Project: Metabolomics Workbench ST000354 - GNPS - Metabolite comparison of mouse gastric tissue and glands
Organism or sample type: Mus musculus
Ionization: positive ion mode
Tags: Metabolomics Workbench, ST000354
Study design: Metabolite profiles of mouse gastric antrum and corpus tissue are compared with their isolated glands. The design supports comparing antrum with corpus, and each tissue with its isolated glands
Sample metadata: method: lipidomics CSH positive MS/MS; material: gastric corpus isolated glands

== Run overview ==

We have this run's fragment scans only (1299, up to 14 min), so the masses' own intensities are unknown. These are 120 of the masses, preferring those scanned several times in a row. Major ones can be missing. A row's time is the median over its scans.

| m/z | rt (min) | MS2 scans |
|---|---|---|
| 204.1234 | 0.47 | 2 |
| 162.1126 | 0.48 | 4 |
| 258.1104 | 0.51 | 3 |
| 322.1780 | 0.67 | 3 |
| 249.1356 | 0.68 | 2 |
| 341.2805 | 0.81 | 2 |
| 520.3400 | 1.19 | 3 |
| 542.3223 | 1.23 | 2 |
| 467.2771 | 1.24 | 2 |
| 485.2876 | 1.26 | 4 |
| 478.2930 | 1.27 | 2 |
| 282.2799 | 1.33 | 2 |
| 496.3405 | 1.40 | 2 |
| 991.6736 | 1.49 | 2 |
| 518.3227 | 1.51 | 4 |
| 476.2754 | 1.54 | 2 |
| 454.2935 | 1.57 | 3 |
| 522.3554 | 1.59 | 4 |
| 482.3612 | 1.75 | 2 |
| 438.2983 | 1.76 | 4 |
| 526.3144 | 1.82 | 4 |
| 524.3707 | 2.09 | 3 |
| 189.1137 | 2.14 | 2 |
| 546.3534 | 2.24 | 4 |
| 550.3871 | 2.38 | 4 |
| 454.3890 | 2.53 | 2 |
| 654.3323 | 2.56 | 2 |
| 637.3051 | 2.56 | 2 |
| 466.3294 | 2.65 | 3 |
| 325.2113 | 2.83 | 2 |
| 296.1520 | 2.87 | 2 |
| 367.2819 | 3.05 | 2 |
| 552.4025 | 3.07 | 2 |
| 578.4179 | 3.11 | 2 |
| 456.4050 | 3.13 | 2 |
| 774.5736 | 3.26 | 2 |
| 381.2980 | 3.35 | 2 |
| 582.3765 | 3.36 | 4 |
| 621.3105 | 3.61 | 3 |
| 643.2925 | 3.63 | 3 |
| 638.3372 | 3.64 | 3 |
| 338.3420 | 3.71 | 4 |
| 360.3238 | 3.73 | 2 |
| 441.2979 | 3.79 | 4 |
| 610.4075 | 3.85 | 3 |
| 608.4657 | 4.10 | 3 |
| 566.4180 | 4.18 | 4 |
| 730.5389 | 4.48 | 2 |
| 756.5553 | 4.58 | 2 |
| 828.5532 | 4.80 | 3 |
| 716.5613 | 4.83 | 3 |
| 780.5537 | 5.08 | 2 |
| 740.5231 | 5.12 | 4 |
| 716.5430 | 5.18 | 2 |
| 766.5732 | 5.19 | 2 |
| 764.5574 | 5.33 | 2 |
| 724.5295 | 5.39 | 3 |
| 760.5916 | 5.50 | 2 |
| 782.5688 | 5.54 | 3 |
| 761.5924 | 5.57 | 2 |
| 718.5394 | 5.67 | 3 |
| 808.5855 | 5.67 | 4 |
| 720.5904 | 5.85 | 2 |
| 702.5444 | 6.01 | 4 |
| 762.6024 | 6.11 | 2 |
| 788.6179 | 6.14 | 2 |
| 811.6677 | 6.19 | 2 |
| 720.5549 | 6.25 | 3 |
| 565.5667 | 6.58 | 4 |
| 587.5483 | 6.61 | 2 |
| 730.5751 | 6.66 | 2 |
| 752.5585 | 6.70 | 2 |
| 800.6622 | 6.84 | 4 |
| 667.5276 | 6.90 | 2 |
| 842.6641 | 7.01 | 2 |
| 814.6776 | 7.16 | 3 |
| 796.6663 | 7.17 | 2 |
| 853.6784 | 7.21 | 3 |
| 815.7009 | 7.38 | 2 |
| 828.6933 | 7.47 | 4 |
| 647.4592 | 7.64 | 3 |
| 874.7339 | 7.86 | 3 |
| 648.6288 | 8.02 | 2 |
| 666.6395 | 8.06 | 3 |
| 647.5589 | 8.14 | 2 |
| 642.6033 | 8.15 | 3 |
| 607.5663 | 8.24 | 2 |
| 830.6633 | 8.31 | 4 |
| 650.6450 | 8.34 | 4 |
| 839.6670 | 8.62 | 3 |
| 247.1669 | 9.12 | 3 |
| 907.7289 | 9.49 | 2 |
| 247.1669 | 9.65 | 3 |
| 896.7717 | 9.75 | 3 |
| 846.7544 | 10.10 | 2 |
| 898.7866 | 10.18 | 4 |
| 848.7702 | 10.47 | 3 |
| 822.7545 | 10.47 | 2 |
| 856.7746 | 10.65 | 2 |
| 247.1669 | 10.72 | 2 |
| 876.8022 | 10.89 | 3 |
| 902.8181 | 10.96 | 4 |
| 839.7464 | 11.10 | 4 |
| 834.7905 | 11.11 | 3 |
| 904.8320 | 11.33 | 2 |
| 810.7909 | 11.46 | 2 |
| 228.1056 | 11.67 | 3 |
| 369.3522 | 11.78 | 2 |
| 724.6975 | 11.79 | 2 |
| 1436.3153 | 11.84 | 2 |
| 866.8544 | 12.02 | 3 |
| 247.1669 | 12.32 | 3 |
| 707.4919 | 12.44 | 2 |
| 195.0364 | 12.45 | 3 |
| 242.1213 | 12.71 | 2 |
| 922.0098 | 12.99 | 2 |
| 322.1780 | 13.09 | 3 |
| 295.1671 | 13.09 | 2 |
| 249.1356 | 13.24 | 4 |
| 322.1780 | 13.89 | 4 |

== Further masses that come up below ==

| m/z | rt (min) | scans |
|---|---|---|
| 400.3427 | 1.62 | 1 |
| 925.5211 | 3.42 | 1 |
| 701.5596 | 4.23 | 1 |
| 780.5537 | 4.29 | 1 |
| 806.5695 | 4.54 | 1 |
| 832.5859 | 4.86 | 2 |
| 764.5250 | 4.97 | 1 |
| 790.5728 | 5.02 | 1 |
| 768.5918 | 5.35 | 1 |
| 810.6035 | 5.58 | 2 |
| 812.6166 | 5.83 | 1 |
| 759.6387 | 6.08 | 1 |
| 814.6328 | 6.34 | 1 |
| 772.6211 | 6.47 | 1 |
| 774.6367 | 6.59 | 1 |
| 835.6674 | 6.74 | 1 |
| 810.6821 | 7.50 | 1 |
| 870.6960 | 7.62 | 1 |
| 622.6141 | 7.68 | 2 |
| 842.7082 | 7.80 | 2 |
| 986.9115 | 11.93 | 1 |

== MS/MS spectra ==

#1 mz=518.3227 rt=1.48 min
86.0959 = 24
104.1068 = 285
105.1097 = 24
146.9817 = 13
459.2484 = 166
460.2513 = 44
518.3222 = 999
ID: LPC 16:0, C24H50NO7P, [M+Na]+ (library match). Branching and the place of the chain on the backbone are not determined.
Peak assignments:
518.3222: C24H50NNaO7P+ precursor
459.2484: C21H41NaO7P+ loss of C3H9N
146.9817: C2H5NaO4P+
104.1068: C5H14NO+
86.0959: C5H12N+

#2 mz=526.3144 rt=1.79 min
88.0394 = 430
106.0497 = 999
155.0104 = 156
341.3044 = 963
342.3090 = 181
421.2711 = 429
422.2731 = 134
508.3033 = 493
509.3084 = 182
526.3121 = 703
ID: Likely the lipid LPS 18:0 (C24H48NO9P, [M+H]+). Estimated probability 0.74.
Peak assignments:
526.3121: C24H49NO9P+ precursor
508.3033: C24H47NO8P+ loss of H2O
421.2711: C21H42O6P+ loss of C3H7NO3
341.3044: C21H41O3+ loss of C3H8NO6P
155.0104: C3H8O5P+
106.0497: C3H8NO3+
88.0394: C3H6NO2+

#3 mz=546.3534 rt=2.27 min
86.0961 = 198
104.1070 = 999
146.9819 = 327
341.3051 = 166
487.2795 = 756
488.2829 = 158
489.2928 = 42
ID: LPC 18:0, C26H54NO7P, [M+Na]+ (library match).
Peak assignments:
487.2795: C23H45NaO7P+ loss of C3H9N
341.3051: C21H41O3+
146.9819: C2H5NaO4P+
104.1070: C5H14NO+
86.0961: C5H12N+

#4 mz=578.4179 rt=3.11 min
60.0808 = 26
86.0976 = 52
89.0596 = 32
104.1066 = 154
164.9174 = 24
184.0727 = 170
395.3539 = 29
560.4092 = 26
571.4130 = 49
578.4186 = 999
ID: Lipid: LPC 22:1 (C30H60NO7P, [M+H]+). The chain is known only by its carbons and double bonds.
Peak assignments:
578.4186: C30H61NO7P+ precursor
560.4092: C30H59NO6P+ loss of H2O
395.3539: C28H45N+•
184.0727: C5H15NO4P+
104.1066: C5H14NO+
60.0808: C3H10N+

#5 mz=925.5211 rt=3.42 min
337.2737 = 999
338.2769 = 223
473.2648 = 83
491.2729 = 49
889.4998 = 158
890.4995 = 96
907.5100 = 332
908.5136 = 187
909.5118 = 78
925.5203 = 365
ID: [M+H]+ of C45H82O15P2; probably CCCCCC=CCC=CCCCCCCCC(=O)OCC(O)COP(=O)(O)OCC(O)COP(=O)(O)OCC(O)COC(=O)CCCCCCCC=CCC=CCCCCC or a near isomer. Estimated probability 0.75.
Peak assignments:
925.5203: C45H83O15P2+ precursor
908.5136: C45H82O14P2+•
907.5100: C45H81O14P2+ loss of H2O
889.4998: C45H79O13P2+ loss of 2 H2O
491.2729: C38H35+
473.2648: C24H42O7P+
337.2737: C21H37O3+

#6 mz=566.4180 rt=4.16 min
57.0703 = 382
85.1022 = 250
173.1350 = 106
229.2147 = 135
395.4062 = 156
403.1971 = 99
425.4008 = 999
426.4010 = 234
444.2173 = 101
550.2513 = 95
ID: Level 3: LPE 24:0 | C29H60NO7P | [M+H]+. Branching and the place of the chain on the backbone are not determined.
Peak assignments:
57.0703: C4H9+

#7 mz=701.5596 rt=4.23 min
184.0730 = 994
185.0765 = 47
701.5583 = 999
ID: Level 3: SM 34:2;O2 | C39H77N2O6P | [M+H]+. Only the total of carbons and double bonds is known.
Peak assignments:
701.5583: C39H78N2O6P+ precursor
184.0730: C5H15NO4P+

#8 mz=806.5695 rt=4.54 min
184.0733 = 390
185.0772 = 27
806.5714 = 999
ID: PC 38:6, C46H80NO8P, [M+H]+; phosphatidylcholine by its class-specific fragments.
Peak assignments:
806.5714: C46H81NO8P+ precursor
184.0733: C5H15NO4P+

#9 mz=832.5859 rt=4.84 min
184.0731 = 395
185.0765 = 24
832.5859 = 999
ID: PC 40:7, C48H82NO8P, [M+H]+; phosphatidylcholine by its class-specific fragments. Only the total of carbons and double bonds is known.
Peak assignments:
832.5859: C48H83NO8P+ precursor
184.0731: C5H15NO4P+

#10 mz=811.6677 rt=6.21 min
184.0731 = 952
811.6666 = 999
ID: Lipid: SM 42:3;O2 (C47H91N2O6P, [M+H]+). Only the total of carbons and double bonds is known.
Peak assignments:
811.6666: C47H92N2O6P+ precursor
184.0731: C5H15NO4P+

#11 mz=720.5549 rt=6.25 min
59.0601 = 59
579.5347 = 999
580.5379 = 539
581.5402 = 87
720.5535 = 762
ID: Level 3: PE 34:0 | C39H78NO8P | [M+H]+. Only the total of carbons and double bonds is known.
Peak assignments:
720.5535: C39H79NO8P+ precursor
579.5347: C37H71O4+ loss of C2H8NO4P

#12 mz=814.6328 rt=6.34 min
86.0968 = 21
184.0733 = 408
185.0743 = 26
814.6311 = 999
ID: Level 3: PC 38:2 | C46H88NO8P | [M+H]+.
Peak assignments:
814.6311: C46H89NO8P+ precursor
184.0733: C5H15NO4P+
86.0968: C5H12N+

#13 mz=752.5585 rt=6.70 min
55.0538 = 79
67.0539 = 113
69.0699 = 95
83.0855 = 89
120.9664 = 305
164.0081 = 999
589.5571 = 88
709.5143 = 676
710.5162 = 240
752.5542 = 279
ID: Tentatively the lipid PE O-36:2 (C41H80NO7P, [M+Na]+). Estimated probability 0.58.
Peak assignments:
752.5542: C41H80NNaO7P+ precursor
709.5143: C39H75NaO7P+ loss of C2H5N
589.5571: C39H73O3+ loss of C2H7NNaO4P
164.0081: C2H8NNaO4P+
83.0855: C6H11+
69.0699: C5H9+
67.0539: C5H7+
55.0538: C4H7+

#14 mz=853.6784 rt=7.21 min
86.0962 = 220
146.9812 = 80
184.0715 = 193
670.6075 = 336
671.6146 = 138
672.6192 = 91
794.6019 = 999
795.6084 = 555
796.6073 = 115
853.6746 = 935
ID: Lipid SM 42:1;O3 (C47H95N2O7P, [M+Na]+); chains and positions are not fixed. Estimated probability 0.91.
Peak assignments:
853.6746: C47H95N2NaO7P+ precursor
794.6019: C44H86NNaO7P+ loss of C3H9N
146.9812: C2H5NaO4P+
86.0962: C5H12N+

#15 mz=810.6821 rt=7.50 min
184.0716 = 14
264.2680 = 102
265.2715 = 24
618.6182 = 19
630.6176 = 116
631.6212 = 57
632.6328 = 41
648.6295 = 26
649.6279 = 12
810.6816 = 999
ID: HexCer 18:1;O2/24:1, C48H91NO8, [M+H]+; hexosylceramide by its class-specific fragments. Double-bond positions are not determined.
Peak assignments:
810.6816: C48H92NO8+ precursor
649.6279: C46H81O+
648.6295: C42H82NO3+ loss of C6H10O5
632.6328: C42H82NO2+ loss of C6H10O6
630.6176: C42H80NO2+ loss of C6H12O6
618.6182: C41H80NO2+ loss of C7H12O6
264.2680: C18H34N+

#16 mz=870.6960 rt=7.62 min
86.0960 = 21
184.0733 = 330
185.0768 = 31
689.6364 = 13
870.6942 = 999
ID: [M+H]+ of PC 42:2, C50H96NO8P (rule-based lipid annotation).
Peak assignments:
870.6942: C50H97NO8P+ precursor
184.0733: C5H15NO4P+
86.0960: C5H12N+

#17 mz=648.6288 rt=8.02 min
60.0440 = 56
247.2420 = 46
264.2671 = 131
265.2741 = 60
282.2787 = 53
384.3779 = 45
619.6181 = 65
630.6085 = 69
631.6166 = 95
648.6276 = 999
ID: ceramide; Cer 18:1;O2/24:1; C42H81NO3; [M+H]+. Double-bond positions are not determined.
Peak assignments:
648.6276: C42H82NO3+ precursor
282.2787: C18H36NO+
247.2420: C18H31+
60.0440: C2H6NO+

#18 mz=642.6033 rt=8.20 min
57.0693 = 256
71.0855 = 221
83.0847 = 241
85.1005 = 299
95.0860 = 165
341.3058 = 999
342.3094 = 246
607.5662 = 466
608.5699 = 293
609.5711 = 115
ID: The fragments point to diacylglycerol: DG 18:0_18:0, C39H76O5, [M+NH4]+. Branching and the place of the chain on the backbone are not determined.
Peak assignments:
607.5662: C39H75O4+ loss of H2O + NH3
341.3058: C21H41O3+
95.0860: C7H11+
85.1005: C6H13+
83.0847: C6H11+
71.0855: C5H11+
57.0693: C4H9+

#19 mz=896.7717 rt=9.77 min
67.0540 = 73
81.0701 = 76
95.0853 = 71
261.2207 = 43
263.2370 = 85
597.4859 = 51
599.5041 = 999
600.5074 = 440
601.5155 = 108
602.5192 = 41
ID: triacylglycerol; TG 54:6; C57H98O6; [M+NH4]+. Only the total of carbons and double bonds is known.
Peak assignments:
599.5041: C39H67O4+
597.4859: C39H65O4+
263.2370: C18H31O+
261.2207: C18H29O+
95.0853: C7H11+
81.0701: C6H9+
67.0540: C5H7+

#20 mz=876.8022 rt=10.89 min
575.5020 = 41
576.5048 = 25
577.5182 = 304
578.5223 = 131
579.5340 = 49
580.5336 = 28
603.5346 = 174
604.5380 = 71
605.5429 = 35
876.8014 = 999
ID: Level 3: TG 52:2 | C55H102O6 | [M+NH4]+.
Peak assignments:
876.8014: C55H106NO6+ precursor
603.5346: C39H71O4+
579.5340: C37H71O4+
577.5182: C37H69O4+
575.5020: C37H67O4+

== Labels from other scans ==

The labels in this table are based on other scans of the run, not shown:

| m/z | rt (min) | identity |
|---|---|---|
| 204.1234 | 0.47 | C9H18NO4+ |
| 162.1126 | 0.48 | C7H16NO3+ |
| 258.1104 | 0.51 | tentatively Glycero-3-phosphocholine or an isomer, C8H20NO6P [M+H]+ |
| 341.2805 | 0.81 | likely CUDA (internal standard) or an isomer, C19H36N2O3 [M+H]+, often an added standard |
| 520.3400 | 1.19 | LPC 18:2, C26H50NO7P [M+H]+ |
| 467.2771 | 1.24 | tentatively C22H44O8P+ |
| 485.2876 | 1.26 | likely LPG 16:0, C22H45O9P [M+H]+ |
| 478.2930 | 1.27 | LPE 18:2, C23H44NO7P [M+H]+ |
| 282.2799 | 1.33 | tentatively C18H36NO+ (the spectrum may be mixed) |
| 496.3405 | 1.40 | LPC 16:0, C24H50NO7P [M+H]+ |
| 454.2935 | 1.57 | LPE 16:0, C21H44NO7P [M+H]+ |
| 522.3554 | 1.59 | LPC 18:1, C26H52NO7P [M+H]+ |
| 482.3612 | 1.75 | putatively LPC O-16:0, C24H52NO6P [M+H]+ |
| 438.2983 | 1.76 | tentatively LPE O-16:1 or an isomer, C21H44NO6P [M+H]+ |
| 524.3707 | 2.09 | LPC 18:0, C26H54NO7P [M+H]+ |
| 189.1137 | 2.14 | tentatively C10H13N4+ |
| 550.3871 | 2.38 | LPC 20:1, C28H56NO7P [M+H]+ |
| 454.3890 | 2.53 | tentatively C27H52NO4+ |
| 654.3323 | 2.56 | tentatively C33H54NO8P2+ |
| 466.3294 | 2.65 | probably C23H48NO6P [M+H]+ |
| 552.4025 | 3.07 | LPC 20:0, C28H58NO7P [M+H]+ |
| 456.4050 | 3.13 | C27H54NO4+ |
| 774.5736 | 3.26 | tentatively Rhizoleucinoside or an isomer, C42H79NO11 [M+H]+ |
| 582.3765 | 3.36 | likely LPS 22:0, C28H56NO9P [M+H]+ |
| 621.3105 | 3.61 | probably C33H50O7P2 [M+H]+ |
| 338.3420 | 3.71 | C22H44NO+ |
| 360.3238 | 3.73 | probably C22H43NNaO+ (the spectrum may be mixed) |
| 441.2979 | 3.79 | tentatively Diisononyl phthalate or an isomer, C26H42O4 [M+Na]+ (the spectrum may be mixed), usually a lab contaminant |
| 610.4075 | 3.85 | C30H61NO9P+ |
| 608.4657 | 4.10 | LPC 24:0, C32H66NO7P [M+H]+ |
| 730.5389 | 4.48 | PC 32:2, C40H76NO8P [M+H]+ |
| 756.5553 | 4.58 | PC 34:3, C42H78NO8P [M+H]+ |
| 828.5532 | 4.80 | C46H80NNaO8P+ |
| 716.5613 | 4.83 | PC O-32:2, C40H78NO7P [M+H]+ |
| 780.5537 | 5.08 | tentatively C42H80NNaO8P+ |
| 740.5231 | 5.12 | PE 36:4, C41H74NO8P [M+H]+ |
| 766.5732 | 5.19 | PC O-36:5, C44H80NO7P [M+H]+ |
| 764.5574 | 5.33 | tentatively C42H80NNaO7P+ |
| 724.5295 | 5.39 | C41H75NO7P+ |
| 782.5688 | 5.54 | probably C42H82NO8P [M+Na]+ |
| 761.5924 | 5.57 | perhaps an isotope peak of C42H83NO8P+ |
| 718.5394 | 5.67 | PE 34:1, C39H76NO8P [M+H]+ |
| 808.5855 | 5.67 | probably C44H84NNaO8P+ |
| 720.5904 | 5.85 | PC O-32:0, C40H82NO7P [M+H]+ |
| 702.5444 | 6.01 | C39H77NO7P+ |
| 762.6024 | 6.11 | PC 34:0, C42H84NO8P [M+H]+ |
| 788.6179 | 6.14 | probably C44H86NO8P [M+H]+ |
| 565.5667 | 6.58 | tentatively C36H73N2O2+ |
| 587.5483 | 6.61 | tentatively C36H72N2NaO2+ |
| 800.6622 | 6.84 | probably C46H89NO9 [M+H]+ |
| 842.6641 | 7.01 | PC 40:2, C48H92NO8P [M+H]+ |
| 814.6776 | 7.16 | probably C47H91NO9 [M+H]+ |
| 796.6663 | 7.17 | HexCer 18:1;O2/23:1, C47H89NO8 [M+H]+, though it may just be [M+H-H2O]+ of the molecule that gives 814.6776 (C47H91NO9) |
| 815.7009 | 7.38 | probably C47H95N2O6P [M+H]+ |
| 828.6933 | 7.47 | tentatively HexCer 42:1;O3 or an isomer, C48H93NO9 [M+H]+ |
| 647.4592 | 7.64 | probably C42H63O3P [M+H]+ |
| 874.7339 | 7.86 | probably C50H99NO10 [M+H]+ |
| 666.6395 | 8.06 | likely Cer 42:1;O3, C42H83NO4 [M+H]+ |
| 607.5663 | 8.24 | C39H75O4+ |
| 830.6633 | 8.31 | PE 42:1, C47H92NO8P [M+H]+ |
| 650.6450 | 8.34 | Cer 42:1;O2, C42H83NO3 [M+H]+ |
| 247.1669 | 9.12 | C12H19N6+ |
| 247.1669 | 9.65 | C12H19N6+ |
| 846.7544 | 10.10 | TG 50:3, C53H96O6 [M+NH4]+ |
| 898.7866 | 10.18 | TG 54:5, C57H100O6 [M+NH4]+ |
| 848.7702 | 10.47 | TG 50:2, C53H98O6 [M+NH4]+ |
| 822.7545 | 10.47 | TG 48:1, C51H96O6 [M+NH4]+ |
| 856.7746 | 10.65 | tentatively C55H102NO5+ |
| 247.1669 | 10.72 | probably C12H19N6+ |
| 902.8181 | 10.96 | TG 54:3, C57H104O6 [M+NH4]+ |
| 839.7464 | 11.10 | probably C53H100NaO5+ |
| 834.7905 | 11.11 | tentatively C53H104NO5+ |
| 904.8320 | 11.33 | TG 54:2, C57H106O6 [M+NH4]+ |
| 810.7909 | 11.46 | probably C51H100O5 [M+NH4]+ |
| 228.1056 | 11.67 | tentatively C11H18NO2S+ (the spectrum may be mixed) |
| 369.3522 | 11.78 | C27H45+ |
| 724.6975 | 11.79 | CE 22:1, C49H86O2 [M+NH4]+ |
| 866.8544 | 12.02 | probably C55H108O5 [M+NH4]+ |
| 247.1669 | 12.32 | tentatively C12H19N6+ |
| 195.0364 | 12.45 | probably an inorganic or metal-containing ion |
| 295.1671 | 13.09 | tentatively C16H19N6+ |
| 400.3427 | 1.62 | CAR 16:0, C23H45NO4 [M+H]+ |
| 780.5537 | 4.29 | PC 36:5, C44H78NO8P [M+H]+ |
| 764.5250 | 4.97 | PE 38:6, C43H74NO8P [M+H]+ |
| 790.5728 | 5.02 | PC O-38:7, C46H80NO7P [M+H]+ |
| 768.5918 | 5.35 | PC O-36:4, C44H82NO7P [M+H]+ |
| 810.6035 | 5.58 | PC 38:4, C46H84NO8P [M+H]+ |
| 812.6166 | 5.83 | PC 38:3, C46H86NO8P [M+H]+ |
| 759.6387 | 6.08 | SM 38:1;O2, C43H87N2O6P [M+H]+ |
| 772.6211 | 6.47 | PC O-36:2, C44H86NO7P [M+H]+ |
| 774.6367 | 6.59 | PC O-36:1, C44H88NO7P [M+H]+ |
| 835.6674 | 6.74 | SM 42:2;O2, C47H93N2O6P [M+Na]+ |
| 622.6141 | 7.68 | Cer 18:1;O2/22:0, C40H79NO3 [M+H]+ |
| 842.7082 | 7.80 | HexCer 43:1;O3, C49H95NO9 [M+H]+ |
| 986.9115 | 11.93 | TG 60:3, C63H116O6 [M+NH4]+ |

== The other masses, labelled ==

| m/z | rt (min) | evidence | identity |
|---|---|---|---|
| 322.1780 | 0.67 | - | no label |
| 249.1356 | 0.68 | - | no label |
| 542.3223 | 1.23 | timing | probably [M+Na]+ of the molecule that gives 520.3400 (LPC 18:2) |
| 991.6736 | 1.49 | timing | probably [2M+H]+ of the molecule that gives 518.3227 (putatively LPC 16:0) |
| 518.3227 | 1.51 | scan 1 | putatively LPC 16:0, C24H50NO7P [M+Na]+ |
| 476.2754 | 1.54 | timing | probably [M+Na]+ of the molecule that gives 454.2935 (LPE 16:0) |
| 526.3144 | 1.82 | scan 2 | likely LPS 18:0, C24H48NO9P [M+H]+ |
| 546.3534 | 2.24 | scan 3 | putatively LPC 18:0, C26H54NO7P [M+Na]+ |
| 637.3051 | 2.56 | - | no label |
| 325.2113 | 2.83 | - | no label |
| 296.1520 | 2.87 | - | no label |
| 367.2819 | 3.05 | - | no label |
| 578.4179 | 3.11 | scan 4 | LPC 22:1, C30H60NO7P [M+H]+ |
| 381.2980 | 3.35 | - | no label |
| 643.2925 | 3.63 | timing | probably [M+Na]+ of the molecule that gives 621.3105 (C33H50O7P2) |
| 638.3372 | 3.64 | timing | probably [M+NH4]+ of the molecule that gives 621.3105 (C33H50O7P2) |
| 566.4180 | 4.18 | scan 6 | LPE 24:0, C29H60NO7P [M+H]+ |
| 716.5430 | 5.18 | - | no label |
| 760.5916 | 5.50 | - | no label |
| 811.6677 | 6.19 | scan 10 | SM 42:3;O2, C47H91N2O6P [M+H]+ |
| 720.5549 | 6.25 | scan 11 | PE 34:0, C39H78NO8P [M+H]+ |
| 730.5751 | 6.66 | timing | probably [M+H]+ of the molecule that gives 752.5585 (tentatively PE O-36:2) |
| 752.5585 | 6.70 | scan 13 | tentatively PE O-36:2, C41H80NO7P [M+Na]+ |
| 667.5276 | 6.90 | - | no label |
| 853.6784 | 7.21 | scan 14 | SM 42:1;O3, C47H95N2O7P [M+Na]+ |
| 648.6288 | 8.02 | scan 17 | Cer 18:1;O2/24:1, C42H81NO3 [M+H]+ |
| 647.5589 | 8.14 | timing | probably [M+Na]+ of the molecule that gives 642.6033 (DG 18:0_18:0) |
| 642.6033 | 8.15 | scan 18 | DG 18:0_18:0, C39H76O5 [M+NH4]+ |
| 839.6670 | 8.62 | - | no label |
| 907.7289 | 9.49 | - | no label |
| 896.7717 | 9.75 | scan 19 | TG 54:6, C57H98O6 [M+NH4]+ |
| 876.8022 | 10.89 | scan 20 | TG 52:2, C55H102O6 [M+NH4]+ |
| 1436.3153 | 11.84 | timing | probably [2M+Na]+ of the molecule that gives 724.6975 (CE 22:1) |
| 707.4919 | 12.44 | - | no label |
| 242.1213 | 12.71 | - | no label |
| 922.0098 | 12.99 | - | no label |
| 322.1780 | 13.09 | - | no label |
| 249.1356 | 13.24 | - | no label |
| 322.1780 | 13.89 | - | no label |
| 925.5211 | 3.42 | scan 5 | likely CCCCCC=CCC=CCCCCCCCC(=O)OCC(O)COP(=O)(O)OCC(O)COP(=O)(O)OCC(O)COC(=O)CCCCCCCC=CCC=CCCCCC or an isomer, C45H82O15P2 [M+H]+ |
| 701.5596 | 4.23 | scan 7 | SM 34:2;O2, C39H77N2O6P [M+H]+ |
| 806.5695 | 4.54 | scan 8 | PC 38:6, C46H80NO8P [M+H]+ |
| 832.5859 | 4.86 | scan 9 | PC 40:7, C48H82NO8P [M+H]+ |
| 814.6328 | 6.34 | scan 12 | PC 38:2, C46H88NO8P [M+H]+ |
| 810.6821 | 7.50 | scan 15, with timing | HexCer 18:1;O2/24:1, C48H91NO8 [M+H]+, though it may just be [M+H-H2O]+ of the molecule that gives 828.6933 (tentatively HexCer 42:1;O3 or an isomer) |
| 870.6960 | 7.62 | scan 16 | PC 42:2, C50H96NO8P [M+H]+ |

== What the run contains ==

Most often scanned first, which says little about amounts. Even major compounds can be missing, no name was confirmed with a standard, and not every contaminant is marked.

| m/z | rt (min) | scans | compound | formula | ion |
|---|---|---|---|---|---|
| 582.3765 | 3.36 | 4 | likely LPS 22:0 | C28H56NO9P | [M+H]+ |
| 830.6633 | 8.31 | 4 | PE 42:1 | C47H92NO8P | [M+H]+ |
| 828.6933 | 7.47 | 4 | tentatively HexCer 42:1;O3 or an isomer | C48H93NO9 | [M+H]+ |
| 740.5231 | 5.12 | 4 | PE 36:4 | C41H74NO8P | [M+H]+ |
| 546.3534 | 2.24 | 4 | putatively LPC 18:0 | C26H54NO7P | [M+Na]+ |
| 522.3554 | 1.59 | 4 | LPC 18:1 | C26H52NO7P | [M+H]+ |
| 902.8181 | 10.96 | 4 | TG 54:3 | C57H104O6 | [M+NH4]+ |
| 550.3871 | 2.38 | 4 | LPC 20:1 | C28H56NO7P | [M+H]+ |
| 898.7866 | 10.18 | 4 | TG 54:5 | C57H100O6 | [M+NH4]+ |
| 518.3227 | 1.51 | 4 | putatively LPC 16:0 | C24H50NO7P | [M+Na]+ |
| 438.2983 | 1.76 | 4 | tentatively LPE O-16:1 or an isomer | C21H44NO6P | [M+H]+ |
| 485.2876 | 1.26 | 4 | likely LPG 16:0 | C22H45O9P | [M+H]+ |
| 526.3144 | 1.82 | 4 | likely LPS 18:0 | C24H48NO9P | [M+H]+ |
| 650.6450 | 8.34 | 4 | Cer 42:1;O2 | C42H83NO3 | [M+H]+ |
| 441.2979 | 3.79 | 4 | tentatively Diisononyl phthalate or an isomer (the spectrum may be mixed), usually a lab contaminant | C26H42O4 | [M+Na]+ |
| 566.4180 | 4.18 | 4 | LPE 24:0 | C29H60NO7P | [M+H]+ |
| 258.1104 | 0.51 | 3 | tentatively Glycero-3-phosphocholine or an isomer | C8H20NO6P | [M+H]+ |
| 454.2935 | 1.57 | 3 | LPE 16:0 | C21H44NO7P | [M+H]+ |
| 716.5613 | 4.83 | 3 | PC O-32:2 | C40H78NO7P | [M+H]+ |
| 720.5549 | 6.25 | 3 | PE 34:0 | C39H78NO8P | [M+H]+ |
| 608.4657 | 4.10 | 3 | LPC 24:0 | C32H66NO7P | [M+H]+ |
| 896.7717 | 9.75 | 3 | TG 54:6 | C57H98O6 | [M+NH4]+ |
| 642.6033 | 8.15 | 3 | DG 18:0_18:0 | C39H76O5 | [M+NH4]+ |
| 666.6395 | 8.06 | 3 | likely Cer 42:1;O3 | C42H83NO4 | [M+H]+ |
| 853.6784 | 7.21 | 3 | SM 42:1;O3 | C47H95N2O7P | [M+Na]+ |
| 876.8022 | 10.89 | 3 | TG 52:2 | C55H102O6 | [M+NH4]+ |
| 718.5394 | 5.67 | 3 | PE 34:1 | C39H76NO8P | [M+H]+ |
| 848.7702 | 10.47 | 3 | TG 50:2 | C53H98O6 | [M+NH4]+ |
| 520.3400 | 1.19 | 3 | LPC 18:2 | C26H50NO7P | [M+H]+ |
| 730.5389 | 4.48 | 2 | PC 32:2 | C40H76NO8P | [M+H]+ |
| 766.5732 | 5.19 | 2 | PC O-36:5 | C44H80NO7P | [M+H]+ |
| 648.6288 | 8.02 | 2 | Cer 18:1;O2/24:1 | C42H81NO3 | [M+H]+ |
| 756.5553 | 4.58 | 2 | PC 34:3 | C42H78NO8P | [M+H]+ |
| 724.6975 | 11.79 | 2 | CE 22:1 | C49H86O2 | [M+NH4]+ |
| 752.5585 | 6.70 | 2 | tentatively PE O-36:2 | C41H80NO7P | [M+Na]+ |
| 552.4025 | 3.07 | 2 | LPC 20:0 | C28H58NO7P | [M+H]+ |
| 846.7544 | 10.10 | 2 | TG 50:3 | C53H96O6 | [M+NH4]+ |
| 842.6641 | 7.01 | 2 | PC 40:2 | C48H92NO8P | [M+H]+ |
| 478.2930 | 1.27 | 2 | LPE 18:2 | C23H44NO7P | [M+H]+ |
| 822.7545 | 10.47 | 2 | TG 48:1 | C51H96O6 | [M+NH4]+ |
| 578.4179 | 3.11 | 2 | LPC 22:1 | C30H60NO7P | [M+H]+ |
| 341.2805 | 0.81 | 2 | likely CUDA (internal standard) or an isomer, often an added standard | C19H36N2O3 | [M+H]+ |
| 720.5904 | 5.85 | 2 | PC O-32:0 | C40H82NO7P | [M+H]+ |
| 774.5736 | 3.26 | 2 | tentatively Rhizoleucinoside or an isomer | C42H79NO11 | [M+H]+ |
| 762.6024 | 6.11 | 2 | PC 34:0 | C42H84NO8P | [M+H]+ |
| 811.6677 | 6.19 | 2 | SM 42:3;O2 | C47H91N2O6P | [M+H]+ |
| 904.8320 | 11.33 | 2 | TG 54:2 | C57H106O6 | [M+NH4]+ |
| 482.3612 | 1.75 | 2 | putatively LPC O-16:0 | C24H52NO6P | [M+H]+ |
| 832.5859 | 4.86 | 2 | PC 40:7 | C48H82NO8P | [M+H]+ |
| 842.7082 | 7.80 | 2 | HexCer 43:1;O3 | C49H95NO9 | [M+H]+ |
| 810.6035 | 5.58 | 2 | PC 38:4 | C46H84NO8P | [M+H]+ |
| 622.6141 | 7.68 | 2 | Cer 18:1;O2/22:0 | C40H79NO3 | [M+H]+ |
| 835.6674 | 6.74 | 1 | SM 42:2;O2 | C47H93N2O6P | [M+Na]+ |
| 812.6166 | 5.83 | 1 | PC 38:3 | C46H86NO8P | [M+H]+ |
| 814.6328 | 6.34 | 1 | PC 38:2 | C46H88NO8P | [M+H]+ |
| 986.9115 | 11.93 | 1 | TG 60:3 | C63H116O6 | [M+NH4]+ |
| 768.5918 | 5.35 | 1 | PC O-36:4 | C44H82NO7P | [M+H]+ |
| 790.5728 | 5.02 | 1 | PC O-38:7 | C46H80NO7P | [M+H]+ |
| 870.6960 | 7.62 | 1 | PC 42:2 | C50H96NO8P | [M+H]+ |
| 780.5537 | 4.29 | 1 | PC 36:5 | C44H78NO8P | [M+H]+ |
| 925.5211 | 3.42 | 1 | likely CCCCCC=CCC=CCCCCCCCC(=O)OCC(O)COP(=O)(O)OCC(O)COP(=O)(O)OCC(O)COC(=O)CCCCCCCC=CCC=CCCCCC or an isomer | C45H82O15P2 | [M+H]+ |
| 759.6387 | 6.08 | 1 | SM 38:1;O2 | C43H87N2O6P | [M+H]+ |
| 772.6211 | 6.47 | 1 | PC O-36:2 | C44H86NO7P | [M+H]+ |
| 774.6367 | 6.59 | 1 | PC O-36:1 | C44H88NO7P | [M+H]+ |
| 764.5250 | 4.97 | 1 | PE 38:6 | C43H74NO8P | [M+H]+ |
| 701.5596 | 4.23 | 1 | SM 34:2;O2 | C39H77N2O6P | [M+H]+ |
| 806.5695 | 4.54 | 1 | PC 38:6 | C46H80NO8P | [M+H]+ |
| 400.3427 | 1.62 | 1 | CAR 16:0 | C23H45NO4 | [M+H]+ |